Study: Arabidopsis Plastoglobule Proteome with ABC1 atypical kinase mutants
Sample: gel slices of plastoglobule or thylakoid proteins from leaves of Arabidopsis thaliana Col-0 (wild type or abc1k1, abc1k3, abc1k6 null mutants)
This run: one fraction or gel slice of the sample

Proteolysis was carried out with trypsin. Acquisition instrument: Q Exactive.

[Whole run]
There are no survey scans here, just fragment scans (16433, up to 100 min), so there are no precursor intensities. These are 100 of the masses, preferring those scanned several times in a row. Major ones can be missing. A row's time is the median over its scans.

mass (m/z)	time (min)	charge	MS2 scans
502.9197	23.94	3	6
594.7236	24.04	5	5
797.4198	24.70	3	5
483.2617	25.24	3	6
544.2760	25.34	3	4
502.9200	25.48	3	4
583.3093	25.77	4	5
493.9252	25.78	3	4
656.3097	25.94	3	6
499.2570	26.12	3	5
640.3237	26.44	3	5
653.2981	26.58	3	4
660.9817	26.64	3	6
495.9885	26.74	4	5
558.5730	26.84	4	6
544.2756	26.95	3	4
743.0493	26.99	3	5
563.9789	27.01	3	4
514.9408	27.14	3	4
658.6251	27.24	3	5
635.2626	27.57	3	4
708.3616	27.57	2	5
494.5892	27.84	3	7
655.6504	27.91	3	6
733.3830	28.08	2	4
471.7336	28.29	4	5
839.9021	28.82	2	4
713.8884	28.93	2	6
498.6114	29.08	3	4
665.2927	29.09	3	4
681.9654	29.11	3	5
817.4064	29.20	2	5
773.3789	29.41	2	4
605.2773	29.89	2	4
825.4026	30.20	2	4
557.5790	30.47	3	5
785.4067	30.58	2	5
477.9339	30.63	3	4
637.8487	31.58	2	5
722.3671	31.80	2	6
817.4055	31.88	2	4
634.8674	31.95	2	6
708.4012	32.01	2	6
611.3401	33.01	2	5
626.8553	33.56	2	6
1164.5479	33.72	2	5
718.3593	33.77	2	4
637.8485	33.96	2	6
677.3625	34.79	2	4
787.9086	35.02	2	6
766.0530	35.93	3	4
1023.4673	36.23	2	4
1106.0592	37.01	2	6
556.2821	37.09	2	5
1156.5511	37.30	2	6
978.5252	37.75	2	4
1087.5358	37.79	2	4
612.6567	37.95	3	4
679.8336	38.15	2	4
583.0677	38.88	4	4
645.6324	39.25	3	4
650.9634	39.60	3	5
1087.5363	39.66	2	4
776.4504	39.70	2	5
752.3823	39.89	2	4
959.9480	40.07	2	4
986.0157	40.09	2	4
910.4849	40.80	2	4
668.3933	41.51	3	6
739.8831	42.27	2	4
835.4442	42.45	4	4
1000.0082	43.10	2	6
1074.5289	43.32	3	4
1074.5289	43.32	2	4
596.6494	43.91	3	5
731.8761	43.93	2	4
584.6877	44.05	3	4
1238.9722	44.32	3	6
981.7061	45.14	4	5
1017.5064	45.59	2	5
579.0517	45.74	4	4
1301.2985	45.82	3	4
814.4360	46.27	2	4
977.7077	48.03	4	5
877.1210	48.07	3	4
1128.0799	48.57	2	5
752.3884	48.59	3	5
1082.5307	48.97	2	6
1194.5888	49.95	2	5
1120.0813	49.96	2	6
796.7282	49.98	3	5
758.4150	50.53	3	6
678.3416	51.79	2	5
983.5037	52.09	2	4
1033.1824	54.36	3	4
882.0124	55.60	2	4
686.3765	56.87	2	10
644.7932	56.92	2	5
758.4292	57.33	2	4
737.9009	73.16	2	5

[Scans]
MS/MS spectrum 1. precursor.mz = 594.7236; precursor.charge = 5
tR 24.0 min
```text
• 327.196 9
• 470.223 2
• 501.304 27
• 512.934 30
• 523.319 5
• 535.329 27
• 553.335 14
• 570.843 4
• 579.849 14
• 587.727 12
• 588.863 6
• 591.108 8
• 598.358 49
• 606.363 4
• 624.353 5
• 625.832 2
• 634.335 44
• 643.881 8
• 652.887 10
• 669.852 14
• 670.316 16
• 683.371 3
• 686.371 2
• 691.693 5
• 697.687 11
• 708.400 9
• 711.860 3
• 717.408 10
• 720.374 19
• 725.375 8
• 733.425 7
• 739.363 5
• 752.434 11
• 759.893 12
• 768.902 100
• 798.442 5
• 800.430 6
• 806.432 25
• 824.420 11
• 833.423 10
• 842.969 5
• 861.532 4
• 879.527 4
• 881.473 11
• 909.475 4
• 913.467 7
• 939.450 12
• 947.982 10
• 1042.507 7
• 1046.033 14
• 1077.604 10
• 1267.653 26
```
Labelled peaks: 501.30 is y4+, 598.36 is y5+, 798.44 is y7+, 913.47 is y8+, 1042.51 is y9+, 1267.65 is y11+, 634.34 is y11++, 669.85 is y12++, 720.37 is y13++, 768.90 is y14++, 512.93 is y14+++, 833.42 is y15++, 947.98 is y17++, 1046.03 is y19++, 697.69 is y19+++, 806.43 is y22+++, 553.34 is b5+, 879.53 is b8+, 588.86 is b11++, 652.89 is b12++, 717.41 is b13++, 686.37 is b19+++, 711.86 is y13-NH3++, 759.89 is y14-H2O++, 824.42 is y15-H2O++, 939.45 is y17-NH3++, 535.33 is b5-H2O+, 733.43 is b7-H2O+, 861.53 is b8-H2O+, 579.85 is b11-H2O++, 643.88 is b12-H2O++, 708.40 is b13-H2O++, 842.97 is b16-H2O++, 470.22 is internal PKED
Ranked matches:
#1 EVKPVPTKPVTQEPTAPKEDEAPPKEK, very strong
Protein: Protein TIC 62, chloroplastic (TIC62, Q8H0U5)

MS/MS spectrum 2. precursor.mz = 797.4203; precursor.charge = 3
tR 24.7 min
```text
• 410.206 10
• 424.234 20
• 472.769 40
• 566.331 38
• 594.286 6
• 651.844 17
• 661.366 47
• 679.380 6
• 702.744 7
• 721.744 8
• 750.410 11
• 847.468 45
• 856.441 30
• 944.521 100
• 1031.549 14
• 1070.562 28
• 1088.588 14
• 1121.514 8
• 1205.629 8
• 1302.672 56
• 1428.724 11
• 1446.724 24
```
Labelled peaks: 566.33 is y5+, 750.41 is y7+, 847.47 is y8+, 424.23 is y8++, 944.52 is y9+, 472.77 is y9++, 1031.55 is y10+, 1205.63 is y12+, 1302.67 is y13+, 651.84 is y13++, 856.44 is y17++, 679.38 is b6+, 1088.59 is b10+, 1446.72 is b14+, 661.37 is b6-H2O+, 1070.56 is b10-H2O+, 1428.72 is b14-H2O+, 410.21 is internal PPSQ, 594.29 is internal PPSQPS
Ranked matches:
#1 EPQKPVPPSQPSSSPPPSPPPQK, strong
Protein: Light-harvesting complex-like protein OHP2, chloroplastic (OHP2, Q9FEC1)

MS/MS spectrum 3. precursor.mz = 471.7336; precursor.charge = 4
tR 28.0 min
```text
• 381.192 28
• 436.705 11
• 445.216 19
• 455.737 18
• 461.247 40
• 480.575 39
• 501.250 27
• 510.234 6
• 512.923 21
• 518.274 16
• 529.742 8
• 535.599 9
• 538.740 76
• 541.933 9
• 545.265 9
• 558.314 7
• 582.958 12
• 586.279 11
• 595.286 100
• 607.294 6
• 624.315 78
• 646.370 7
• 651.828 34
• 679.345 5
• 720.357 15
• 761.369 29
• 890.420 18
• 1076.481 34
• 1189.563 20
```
Labelled peaks: 461.25 is y4+, 624.32 is y5+, 761.37 is y6+, 381.19 is y6++, 890.42 is y7+, 510.23 is y8++, 1076.48 is y9+, 538.74 is y9++, 1189.56 is y10+, 595.29 is y10++, 651.83 is y11++, 720.36 is y12++, 480.58 is y12+++, 512.92 is y13+++, 541.93 is y14+++, 445.22 is b4+, 607.29 is y5-NH3+, 436.71 is y7-H2O++, 529.74 is y9-H2O++, 586.28 is y10-H2O++, 518.27 is b5-CH4SO+, 455.74 is p-CH4SO++++
Ranked matches:
#1 M[Oxidation]LSPHILGEEHYNTAR, very strong
Protein: ATP synthase subunit beta-1, mitochondrial (At5g08670, P83483) (or a close relative)

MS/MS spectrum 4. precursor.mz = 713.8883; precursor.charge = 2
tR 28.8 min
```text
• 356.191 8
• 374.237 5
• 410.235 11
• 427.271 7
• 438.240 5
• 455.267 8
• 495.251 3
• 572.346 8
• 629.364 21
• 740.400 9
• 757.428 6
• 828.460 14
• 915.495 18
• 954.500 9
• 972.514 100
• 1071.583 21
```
Labelled peaks: 374.24 is y4+, 572.35 is y6+, 629.36 is y7+, 757.43 is y8+, 828.46 is y9+, 915.50 is y10+, 972.51 is y11+, 1071.58 is y12+, 356.19 is b4+, 455.27 is b5+, 740.40 is y8-NH3+, 954.50 is y11-H2O+, 438.24 is b5-NH3+, 495.25 is b6-NH3+, 427.27 is a5+
Ranked matches:
#1 LGANVGSAQGPTGLGK, very strong
Protein: Photosystem II CP43 reaction center protein (psbC, P56778)

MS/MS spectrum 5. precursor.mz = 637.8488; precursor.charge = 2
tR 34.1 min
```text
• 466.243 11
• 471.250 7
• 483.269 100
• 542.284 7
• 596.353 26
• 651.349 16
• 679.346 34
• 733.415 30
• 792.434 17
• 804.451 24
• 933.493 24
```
Labelled peaks: 483.27 is y5+, 596.35 is y6+, 733.42 is y7+, 804.45 is y8+, 933.49 is y9+, 471.25 is b4+, 542.28 is b5+, 679.35 is b6+, 792.43 is b7+, 466.24 is y5-NH3+, 651.35 is a6+
Ranked matches:
#1 DLLEAHIPPGGR, strong
Protein: Photosystem I P700 chlorophyll a apoprotein A2 (psaB, P56767)

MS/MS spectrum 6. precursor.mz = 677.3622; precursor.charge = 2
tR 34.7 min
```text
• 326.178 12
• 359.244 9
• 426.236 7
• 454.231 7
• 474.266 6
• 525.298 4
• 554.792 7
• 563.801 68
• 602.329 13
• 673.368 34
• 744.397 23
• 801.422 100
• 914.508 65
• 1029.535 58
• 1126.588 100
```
Labelled peaks: 359.24 is y3+, 474.27 is y4+, 602.33 is y5+, 673.37 is y6+, 744.40 is y7+, 801.42 is y8+, 914.51 is y9+, 1029.54 is y10+, 1126.59 is y11+, 563.80 is y11++, 554.79 is y11-H2O++, 454.23 is internal PDLGA
Ranked matches:
#1 AGVPDLGAAQDLAR, very strong
Protein: Protein PLASTID TRANSCRIPTIONALLY ACTIVE 16, chloroplastic (PTAC16, Q9STF2)

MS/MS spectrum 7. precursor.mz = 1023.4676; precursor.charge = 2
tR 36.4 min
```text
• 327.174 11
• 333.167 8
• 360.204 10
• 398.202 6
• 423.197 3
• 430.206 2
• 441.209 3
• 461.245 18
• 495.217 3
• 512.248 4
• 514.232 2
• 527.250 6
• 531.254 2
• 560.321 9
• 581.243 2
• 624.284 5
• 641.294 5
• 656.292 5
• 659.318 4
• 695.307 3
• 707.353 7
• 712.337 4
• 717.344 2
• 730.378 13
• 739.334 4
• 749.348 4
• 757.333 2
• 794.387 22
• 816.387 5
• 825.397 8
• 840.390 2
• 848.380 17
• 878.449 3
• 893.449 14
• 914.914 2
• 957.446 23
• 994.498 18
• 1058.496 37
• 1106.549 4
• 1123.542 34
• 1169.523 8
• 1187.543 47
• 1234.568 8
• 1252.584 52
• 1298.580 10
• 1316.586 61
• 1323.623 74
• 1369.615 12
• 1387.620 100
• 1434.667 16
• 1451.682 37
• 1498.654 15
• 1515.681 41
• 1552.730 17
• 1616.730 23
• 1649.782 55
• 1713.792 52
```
Labelled peaks: 360.20 is y3+, 461.25 is y4+, 560.32 is y5+, 707.35 is y6+, 794.39 is y7+, 957.45 is y8+, 1058.50 is y9+, 1187.54 is y10+, 1316.59 is y11+, 1387.62 is y12+, 1515.68 is y13+, 1616.73 is y14+, 1713.79 is y15+, 430.21 is b4+, 531.25 is b5+, 659.32 is b6+, 893.45 is y8-CH4SO+, 994.50 is y9-CH4SO+, 1123.54 is y10-CH4SO+, 1169.52 is y10-H2O+, 1252.58 is y11-CH4SO+, 1298.58 is y11-H2O+, 1323.62 is y12-CH4SO+, 1369.62 is y12-H2O+, 1451.68 is y13-CH4SO+, 1498.65 is y13-NH3+, 1552.73 is y14-CH4SO+, 1649.78 is y15-CH4SO+, 514.23 is b5-NH3+, 712.34 is b7-H2O+, 441.21 is internal NPTQ, 527.25 is internal PTQAE, 656.29 is internal PTQAEE
Ranked matches:
#1 AFNPTQAEETYSM[Oxidation]VTANR, very strong
Protein: Photosystem II D2 protein (psbD, P56761)

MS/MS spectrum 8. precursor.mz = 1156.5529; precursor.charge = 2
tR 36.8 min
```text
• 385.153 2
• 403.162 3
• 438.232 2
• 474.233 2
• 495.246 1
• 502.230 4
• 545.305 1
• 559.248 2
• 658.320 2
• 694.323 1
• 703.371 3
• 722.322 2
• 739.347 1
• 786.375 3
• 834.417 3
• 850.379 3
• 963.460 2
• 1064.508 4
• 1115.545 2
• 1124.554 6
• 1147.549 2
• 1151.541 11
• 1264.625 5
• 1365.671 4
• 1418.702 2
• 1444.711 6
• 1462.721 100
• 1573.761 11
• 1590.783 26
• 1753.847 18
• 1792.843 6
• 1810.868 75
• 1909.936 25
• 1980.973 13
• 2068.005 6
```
Labelled peaks: 545.31 is y4+, 703.37 is y6+, 834.42 is y7+, 963.46 is y8+, 1064.51 is y9+, 1151.54 is y10+, 1264.63 is y11+, 1365.67 is y12+, 1462.72 is y13+, 1590.78 is y14+, 1753.85 is y15+, 1810.87 is y16+, 1909.94 is y17+, 1980.97 is y18+, 2068.01 is y19+, 403.16 is b4+, 502.23 is b5+, 722.32 is b7+, 850.38 is b8+, 1444.71 is y13-H2O+, 1573.76 is y14-NH3+, 1792.84 is y16-H2O+, 385.15 is b4-H2O+, 438.23 is b5-CH4SO+, 658.32 is b7-CH4SO+, 786.38 is b8-CH4SO+, 694.32 is a7+, 1124.55 is p-CH4SO++, 1147.55 is p-H2O++
Ranked matches:
#1 M[Oxidation]PSAVGYQPTLSTEMGTLQER, very strong
Protein: ATP synthase subunit beta, chloroplastic (atpB, P19366)

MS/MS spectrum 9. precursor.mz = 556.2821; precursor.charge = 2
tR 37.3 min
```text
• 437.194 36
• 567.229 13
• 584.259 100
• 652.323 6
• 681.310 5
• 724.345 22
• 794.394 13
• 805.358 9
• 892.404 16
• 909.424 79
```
Labelled peaks: 437.19 is b4+, 584.26 is b5+, 681.31 is b6+, 794.39 is b7+, 909.42 is b8+, 567.23 is b5-NH3+, 892.40 is b8-NH3+
Ranked matches:
#1 NAHNFPLDLA, very strong
Protein: Photosystem II protein D1 (psbA, P83755)

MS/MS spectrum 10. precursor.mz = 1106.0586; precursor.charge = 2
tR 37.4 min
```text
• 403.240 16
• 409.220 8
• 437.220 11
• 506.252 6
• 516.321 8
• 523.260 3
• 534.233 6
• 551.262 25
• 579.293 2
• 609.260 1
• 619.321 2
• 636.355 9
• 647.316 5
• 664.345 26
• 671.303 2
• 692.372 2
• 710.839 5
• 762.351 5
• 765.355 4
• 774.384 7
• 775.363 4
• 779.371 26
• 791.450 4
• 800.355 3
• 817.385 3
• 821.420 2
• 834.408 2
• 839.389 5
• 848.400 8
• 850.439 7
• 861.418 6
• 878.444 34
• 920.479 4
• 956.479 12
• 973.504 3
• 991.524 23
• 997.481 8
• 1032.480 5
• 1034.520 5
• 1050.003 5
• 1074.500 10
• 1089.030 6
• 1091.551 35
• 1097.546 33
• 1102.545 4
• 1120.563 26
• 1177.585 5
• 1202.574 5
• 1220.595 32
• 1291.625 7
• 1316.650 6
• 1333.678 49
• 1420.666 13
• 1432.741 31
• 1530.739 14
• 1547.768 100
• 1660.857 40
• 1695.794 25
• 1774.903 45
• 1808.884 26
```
Labelled peaks: 516.32 is y5+, 791.45 is y7+, 920.48 is y8+, 1034.52 is y9+, 1091.55 is y10+, 1220.60 is y11+, 1333.68 is y12+, 1432.74 is y13+, 1547.77 is y14+, 774.38 is y14++, 1660.86 is y15+, 1774.90 is y16+, 956.48 is y17++, 437.22 is b4+, 551.26 is b5+, 664.35 is b6+, 779.37 is b7+, 878.44 is b8+, 991.52 is b9+, 1120.56 is b10+, 1177.59 is b11+, 1291.63 is b12+, 1420.67 is b13+, 710.84 is b13++, 1695.79 is b15+, 848.40 is b15++, 1808.88 is b16+, 997.48 is b18++, 1202.57 is y11-H2O+, 1316.65 is y12-NH3+, 534.23 is b5-NH3+, 647.32 is b6-NH3+, 762.35 is b7-NH3+, 861.42 is b8-NH3+, 973.50 is b9-H2O+, 1102.55 is b10-H2O+, 1530.74 is b14-H2O+, 839.39 is b15-H2O++, 409.22 is a4+, 523.26 is a5+, 850.44 is a8+, 1097.55 is p-NH3++
Ranked matches:
#1 LGEHNIDVLEGNEQFINAAK, very strong
Protein: Trypsin (P00761, Sus scrofa), a common contaminant

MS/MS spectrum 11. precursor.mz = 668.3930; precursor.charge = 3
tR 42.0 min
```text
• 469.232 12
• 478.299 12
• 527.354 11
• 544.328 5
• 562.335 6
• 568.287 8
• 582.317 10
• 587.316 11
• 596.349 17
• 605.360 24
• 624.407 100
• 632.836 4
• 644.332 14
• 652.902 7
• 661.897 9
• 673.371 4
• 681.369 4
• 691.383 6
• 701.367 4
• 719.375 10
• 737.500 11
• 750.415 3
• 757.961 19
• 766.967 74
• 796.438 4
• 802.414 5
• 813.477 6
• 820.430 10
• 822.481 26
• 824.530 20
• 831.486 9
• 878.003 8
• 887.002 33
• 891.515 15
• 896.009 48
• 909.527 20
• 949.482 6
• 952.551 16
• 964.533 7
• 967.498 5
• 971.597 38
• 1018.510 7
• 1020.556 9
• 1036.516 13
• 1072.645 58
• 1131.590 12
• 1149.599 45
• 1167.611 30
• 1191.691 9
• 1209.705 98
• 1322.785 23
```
Labelled peaks: 527.35 is y5+, 624.41 is y6+, 737.50 is y7+, 824.53 is y8+, 971.60 is y9+, 1072.65 is y10+, 1209.71 is y11+, 605.36 is y11++, 1322.79 is y12+, 661.90 is y12++, 766.97 is y14++, 831.49 is y15++, 896.01 is y16++, 952.55 is y17++, 1191.69 is y11-H2O+, 596.35 is y11-H2O++, 757.96 is y14-H2O++, 822.48 is y15-H2O++, 887.00 is y16-H2O++, 469.23 is internal IEEP, 562.34 is internal PLIHT
Ranked matches:
#1 VIEEPLIHTFSLPPALVK, very strong
Protein: Allene oxide synthase, chloroplastic (CYP74A, Q96242)

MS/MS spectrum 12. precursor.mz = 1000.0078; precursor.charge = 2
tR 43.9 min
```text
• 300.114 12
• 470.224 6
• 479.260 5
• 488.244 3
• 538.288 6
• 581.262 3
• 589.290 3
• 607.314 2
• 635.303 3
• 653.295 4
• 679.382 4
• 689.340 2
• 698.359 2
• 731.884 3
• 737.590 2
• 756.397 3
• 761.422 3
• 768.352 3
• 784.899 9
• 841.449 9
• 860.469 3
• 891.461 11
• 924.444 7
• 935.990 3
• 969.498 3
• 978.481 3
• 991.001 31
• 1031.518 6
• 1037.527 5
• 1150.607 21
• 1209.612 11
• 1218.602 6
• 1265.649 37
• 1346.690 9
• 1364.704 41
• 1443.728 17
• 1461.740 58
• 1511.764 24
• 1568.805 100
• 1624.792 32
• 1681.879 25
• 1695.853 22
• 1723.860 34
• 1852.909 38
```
Labelled peaks: 538.29 is y4+, 768.35 is y6+, 924.44 is y7+, 1037.53 is y8+, 1150.61 is y9+, 1265.65 is y10+, 1364.70 is y11+, 1511.76 is y12+, 756.40 is y12++, 1568.81 is y13+, 784.90 is y13++, 1681.88 is y14+, 841.45 is y14++, 488.24 is b5+, 635.30 is b6+, 1346.69 is b12+, 1461.74 is b13+, 1624.79 is b14+, 1723.86 is b15+, 1852.91 is b16+, 300.11 is b3-H2O+, 470.22 is b5-H2O+, 1443.73 is b13-H2O+, 607.31 is a6+, 991.00 is p-H2O++
Ranked matches:
#1 ESTLGFVDLLRDDYVEK, very strong
Protein: Ribulose bisphosphate carboxylase large chain (rbcL, O03042)

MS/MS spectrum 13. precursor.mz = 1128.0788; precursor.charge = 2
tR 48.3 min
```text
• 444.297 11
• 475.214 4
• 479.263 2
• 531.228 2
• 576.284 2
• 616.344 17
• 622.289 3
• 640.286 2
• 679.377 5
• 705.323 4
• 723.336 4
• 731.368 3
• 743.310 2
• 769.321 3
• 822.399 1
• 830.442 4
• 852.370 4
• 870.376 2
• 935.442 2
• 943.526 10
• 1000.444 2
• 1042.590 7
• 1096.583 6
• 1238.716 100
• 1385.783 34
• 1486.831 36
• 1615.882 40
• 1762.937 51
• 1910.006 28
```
Labelled peaks: 444.30 is y4+, 616.34 is y6+, 731.37 is y7+, 830.44 is y8+, 943.53 is y9+, 1042.59 is y10+, 1238.72 is y12+, 1385.78 is y13+, 1486.83 is y14+, 1615.88 is y15+, 1762.94 is y16+, 1910.01 is y17+, 640.29 is b5+, 769.32 is b6+, 870.38 is b7+, 576.28 is b5-CH4SO+, 705.32 is b6-CH4SO+, 852.37 is b7-H2O+, 622.29 is internal PTFFE, 723.34 is internal PTFFET
Ranked matches:
#1 M[Oxidation]PTFFETFPVVLVDGDGIVR, very strong
Protein: Photosystem II CP47 reaction center protein (psbB, P56777)

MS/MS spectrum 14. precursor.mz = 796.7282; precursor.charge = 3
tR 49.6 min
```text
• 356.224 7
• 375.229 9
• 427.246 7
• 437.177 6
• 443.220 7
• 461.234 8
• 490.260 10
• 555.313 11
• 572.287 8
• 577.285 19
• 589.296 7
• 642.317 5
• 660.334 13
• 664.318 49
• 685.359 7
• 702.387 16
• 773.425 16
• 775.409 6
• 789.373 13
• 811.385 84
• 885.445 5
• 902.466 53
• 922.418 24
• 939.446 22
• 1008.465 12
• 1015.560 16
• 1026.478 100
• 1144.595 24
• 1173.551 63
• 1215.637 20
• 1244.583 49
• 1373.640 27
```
Labelled peaks: 375.23 is y3+, 490.26 is y4+, 577.29 is y5+, 664.32 is y6+, 811.39 is y7+, 939.45 is y8+, 1026.48 is y9+, 1173.55 is y10+, 1244.58 is y11+, 1373.64 is y12+, 356.22 is b3+, 555.31 is b5+, 702.39 is b6+, 773.43 is b7+, 902.47 is b8+, 1015.56 is b9+, 1144.60 is b10+, 1215.64 is b11+, 922.42 is y8-NH3+, 1008.47 is y9-H2O+, 685.36 is b6-NH3+, 885.45 is b8-NH3+, 443.22 is internal AELE
Ranked matches:
#1 LELAQFAELEAFSQFSSDLDK, very strong
Protein: ATP synthase subunit alpha, chloroplastic (atpA, P56757)

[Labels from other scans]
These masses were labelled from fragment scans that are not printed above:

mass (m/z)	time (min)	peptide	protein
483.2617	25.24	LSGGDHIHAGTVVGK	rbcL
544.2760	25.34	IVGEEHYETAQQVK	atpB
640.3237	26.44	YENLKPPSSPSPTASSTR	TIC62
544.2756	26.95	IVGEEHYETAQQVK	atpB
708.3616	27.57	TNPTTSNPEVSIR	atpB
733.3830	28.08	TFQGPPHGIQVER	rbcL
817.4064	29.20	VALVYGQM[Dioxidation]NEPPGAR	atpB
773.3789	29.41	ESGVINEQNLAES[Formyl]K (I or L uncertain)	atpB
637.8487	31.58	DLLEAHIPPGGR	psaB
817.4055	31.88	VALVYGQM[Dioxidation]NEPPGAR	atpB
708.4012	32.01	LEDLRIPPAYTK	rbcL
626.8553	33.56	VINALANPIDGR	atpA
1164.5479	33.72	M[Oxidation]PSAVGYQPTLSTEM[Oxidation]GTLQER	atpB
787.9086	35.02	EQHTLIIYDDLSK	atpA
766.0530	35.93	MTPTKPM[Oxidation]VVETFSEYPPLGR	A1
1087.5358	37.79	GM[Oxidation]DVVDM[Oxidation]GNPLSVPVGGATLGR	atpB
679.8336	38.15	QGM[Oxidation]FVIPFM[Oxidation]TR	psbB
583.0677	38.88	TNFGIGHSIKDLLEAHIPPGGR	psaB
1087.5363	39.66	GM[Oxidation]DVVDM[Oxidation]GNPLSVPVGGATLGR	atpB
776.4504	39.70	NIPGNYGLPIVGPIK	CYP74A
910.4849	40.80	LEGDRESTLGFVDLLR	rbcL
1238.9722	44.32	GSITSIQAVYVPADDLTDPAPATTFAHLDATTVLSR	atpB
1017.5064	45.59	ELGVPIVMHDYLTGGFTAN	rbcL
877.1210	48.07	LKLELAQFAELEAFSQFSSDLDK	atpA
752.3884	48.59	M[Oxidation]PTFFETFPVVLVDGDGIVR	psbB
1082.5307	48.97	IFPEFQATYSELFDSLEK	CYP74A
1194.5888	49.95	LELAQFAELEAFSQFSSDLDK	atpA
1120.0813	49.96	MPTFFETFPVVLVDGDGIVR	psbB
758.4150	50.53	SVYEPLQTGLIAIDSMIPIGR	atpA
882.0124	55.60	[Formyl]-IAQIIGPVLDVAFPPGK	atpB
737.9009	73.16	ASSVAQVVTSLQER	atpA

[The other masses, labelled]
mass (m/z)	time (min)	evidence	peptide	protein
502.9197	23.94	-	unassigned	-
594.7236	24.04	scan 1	EVKPVPTKPVTQEPTAPKEDEAPPKEK	TIC62
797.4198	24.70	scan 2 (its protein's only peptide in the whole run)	EPQKPVPPSQPSSSPPPSPPPQK	OHP2 (rests on one peptide)
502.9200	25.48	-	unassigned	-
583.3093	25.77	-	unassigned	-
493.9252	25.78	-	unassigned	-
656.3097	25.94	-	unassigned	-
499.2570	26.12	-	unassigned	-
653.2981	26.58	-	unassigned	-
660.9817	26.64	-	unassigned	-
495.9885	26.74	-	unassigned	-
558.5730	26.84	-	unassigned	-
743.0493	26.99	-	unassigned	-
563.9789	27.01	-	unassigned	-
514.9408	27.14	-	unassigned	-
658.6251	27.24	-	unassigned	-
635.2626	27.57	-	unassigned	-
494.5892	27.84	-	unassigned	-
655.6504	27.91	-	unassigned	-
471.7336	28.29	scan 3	M[Oxidation]LSPHILGEEHYNTAR	At5g08670 (or a close relative)
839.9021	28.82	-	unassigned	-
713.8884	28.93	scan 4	LGANVGSAQGPTGLGK	psbC
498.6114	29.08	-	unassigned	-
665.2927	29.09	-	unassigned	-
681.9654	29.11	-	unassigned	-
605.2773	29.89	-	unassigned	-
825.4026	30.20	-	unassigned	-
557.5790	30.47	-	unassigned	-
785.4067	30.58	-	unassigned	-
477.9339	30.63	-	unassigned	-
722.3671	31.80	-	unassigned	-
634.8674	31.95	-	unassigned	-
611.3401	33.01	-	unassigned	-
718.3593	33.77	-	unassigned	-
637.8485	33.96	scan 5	DLLEAHIPPGGR	psaB
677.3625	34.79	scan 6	AGVPDLGAAQDLAR	PTAC16
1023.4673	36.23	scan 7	AFNPTQAEETYSM[Oxidation]VTANR	psbD
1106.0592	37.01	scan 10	LGEHNIDVLEGNEQFINAAK	Trypsin (P00761) of Sus scrofa, a contaminant
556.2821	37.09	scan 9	NAHNFPLDLA	psbA
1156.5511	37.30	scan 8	M[Oxidation]PSAVGYQPTLSTEMGTLQER	atpB
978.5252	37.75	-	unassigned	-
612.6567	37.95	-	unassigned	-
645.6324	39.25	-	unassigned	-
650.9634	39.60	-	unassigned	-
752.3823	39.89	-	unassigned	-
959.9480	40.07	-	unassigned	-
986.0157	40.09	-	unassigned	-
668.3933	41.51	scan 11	VIEEPLIHTFSLPPALVK	CYP74A
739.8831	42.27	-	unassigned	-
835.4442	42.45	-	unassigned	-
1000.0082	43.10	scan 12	ESTLGFVDLLRDDYVEK	rbcL
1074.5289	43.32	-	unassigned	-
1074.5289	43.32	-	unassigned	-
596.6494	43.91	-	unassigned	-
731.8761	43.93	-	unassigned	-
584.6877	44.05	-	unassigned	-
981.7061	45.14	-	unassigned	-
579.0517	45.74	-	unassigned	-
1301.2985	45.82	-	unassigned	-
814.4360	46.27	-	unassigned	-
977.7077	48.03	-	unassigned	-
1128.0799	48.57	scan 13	M[Oxidation]PTFFETFPVVLVDGDGIVR	psbB
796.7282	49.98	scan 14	LELAQFAELEAFSQFSSDLDK	atpA
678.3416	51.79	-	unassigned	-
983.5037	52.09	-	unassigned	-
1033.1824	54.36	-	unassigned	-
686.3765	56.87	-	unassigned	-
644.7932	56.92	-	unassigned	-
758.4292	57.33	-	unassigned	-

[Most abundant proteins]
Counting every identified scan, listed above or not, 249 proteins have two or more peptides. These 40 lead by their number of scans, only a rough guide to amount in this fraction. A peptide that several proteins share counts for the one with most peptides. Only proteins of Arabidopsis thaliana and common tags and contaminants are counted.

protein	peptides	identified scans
ATP synthase subunit beta, chloroplastic (atpB, P19366)	59	1080
Ribulose bisphosphate carboxylase large chain (rbcL, O03042)	62	964
ATP synthase subunit alpha, chloroplastic (atpA, P56757)	57	628
Trypsin (P00761, Sus scrofa), a common contaminant	14	286
Photosystem I P700 chlorophyll a apoprotein A1 (psaA, P56766)	22	94
Photosystem II CP47 reaction center protein (psbB, P56777)	18	94
Photosystem I P700 chlorophyll a apoprotein A2 (psaB, P56767)	19	83
Allene oxide synthase, chloroplastic (CYP74A, Q96242)	24	81
ATP synthase subunit beta-1, mitochondrial (At5g08670, P83483) (or a close relative)	21	56
Protein PLASTID TRANSCRIPTIONALLY ACTIVE 16, chloroplastic (PTAC16, Q9STF2)	25	52
Serine hydroxymethyltransferase 1, mitochondrial (SHM1, Q9SZJ5)	19	47
Myrosinase 2 (TGG2, Q9C5C2)	18	44
Photosystem II CP43 reaction center protein (psbC, P56778)	13	42
Lipoxygenase 2, chloroplastic (LOX2, P38418)	23	39
Granule-bound starch synthase 1, chloroplastic/amyloplastic (GBSS1, Q9MAQ0)	22	39
Chaperonin 60 subunit beta 1, chloroplastic (CPN60B1, P21240)	20	36
Photosystem II D2 protein (psbD, P56761)	11	36
ATP-dependent zinc metalloprotease FTSH 5, chloroplastic (FTSH5, Q9FH02)	19	34
Chaperonin 60 subunit alpha 1, chloroplastic (CPN60A1, P21238)	18	34
Protein TIC 62, chloroplastic (TIC62, Q8H0U5)	12	32
ATP-dependent zinc metalloprotease FTSH 2, chloroplastic (FTSH2, O80860)	21	31
Catalase-3 (CAT3, Q42547)	13	28
ATP synthase subunit alpha, mitochondrial (ATPA, P92549)	10	26
Ketol-acid reductoisomerase, chloroplastic (At3g58610, Q05758)	15	22
Rhodanese-like domain-containing protein 4, chloroplastic (STR4, Q9M158)	11	22
Transketolase-1, chloroplastic (TKL-1, Q8RWV0)	14	21
Dihydrolipoyl dehydrogenase 1, mitochondrial (LPD1, Q9M5K3)	12	20
Protoporphyrinogen oxidase 1, chloroplastic (PPOX1, P55826)	13	19
Ribulose bisphosphate carboxylase/oxygenase activase, chloroplastic (RCA, P10896)	10	18
Elongation factor 1-alpha 1 (A1, P0DH99)	7	18
Beta-D-glucopyranosyl abscisate beta-glucosidase (BGLU18, Q9SE50)	11	17
15-cis-phytoene desaturase, chloroplastic/chromoplastic (PDS, Q07356)	11	17
Probable mitochondrial-processing peptidase subunit alpha-1, mitochondrial (MPPalpha1, Q9ZU25)	10	17
Probable mitochondrial-processing peptidase subunit beta, mitochondrial (MPPbeta, Q42290)	9	17
hypothetical protein (AT9943_LOCUS14067, A0A7G2ESL0)	12	16
Glucose-1-phosphate adenylyltransferase large subunit 1, chloroplastic (ADG2, P55229)	10	16
Catalase-2 (CAT2, P25819)	9	16
Ferredoxin--nitrite reductase, chloroplastic (NIR1, Q39161)	11	15
Adenylosuccinate lyase (At4g18440, Q8RY94)	9	15
Trigger factor-like protein TIG, Chloroplastic (TIG, Q8S9L5)	11	14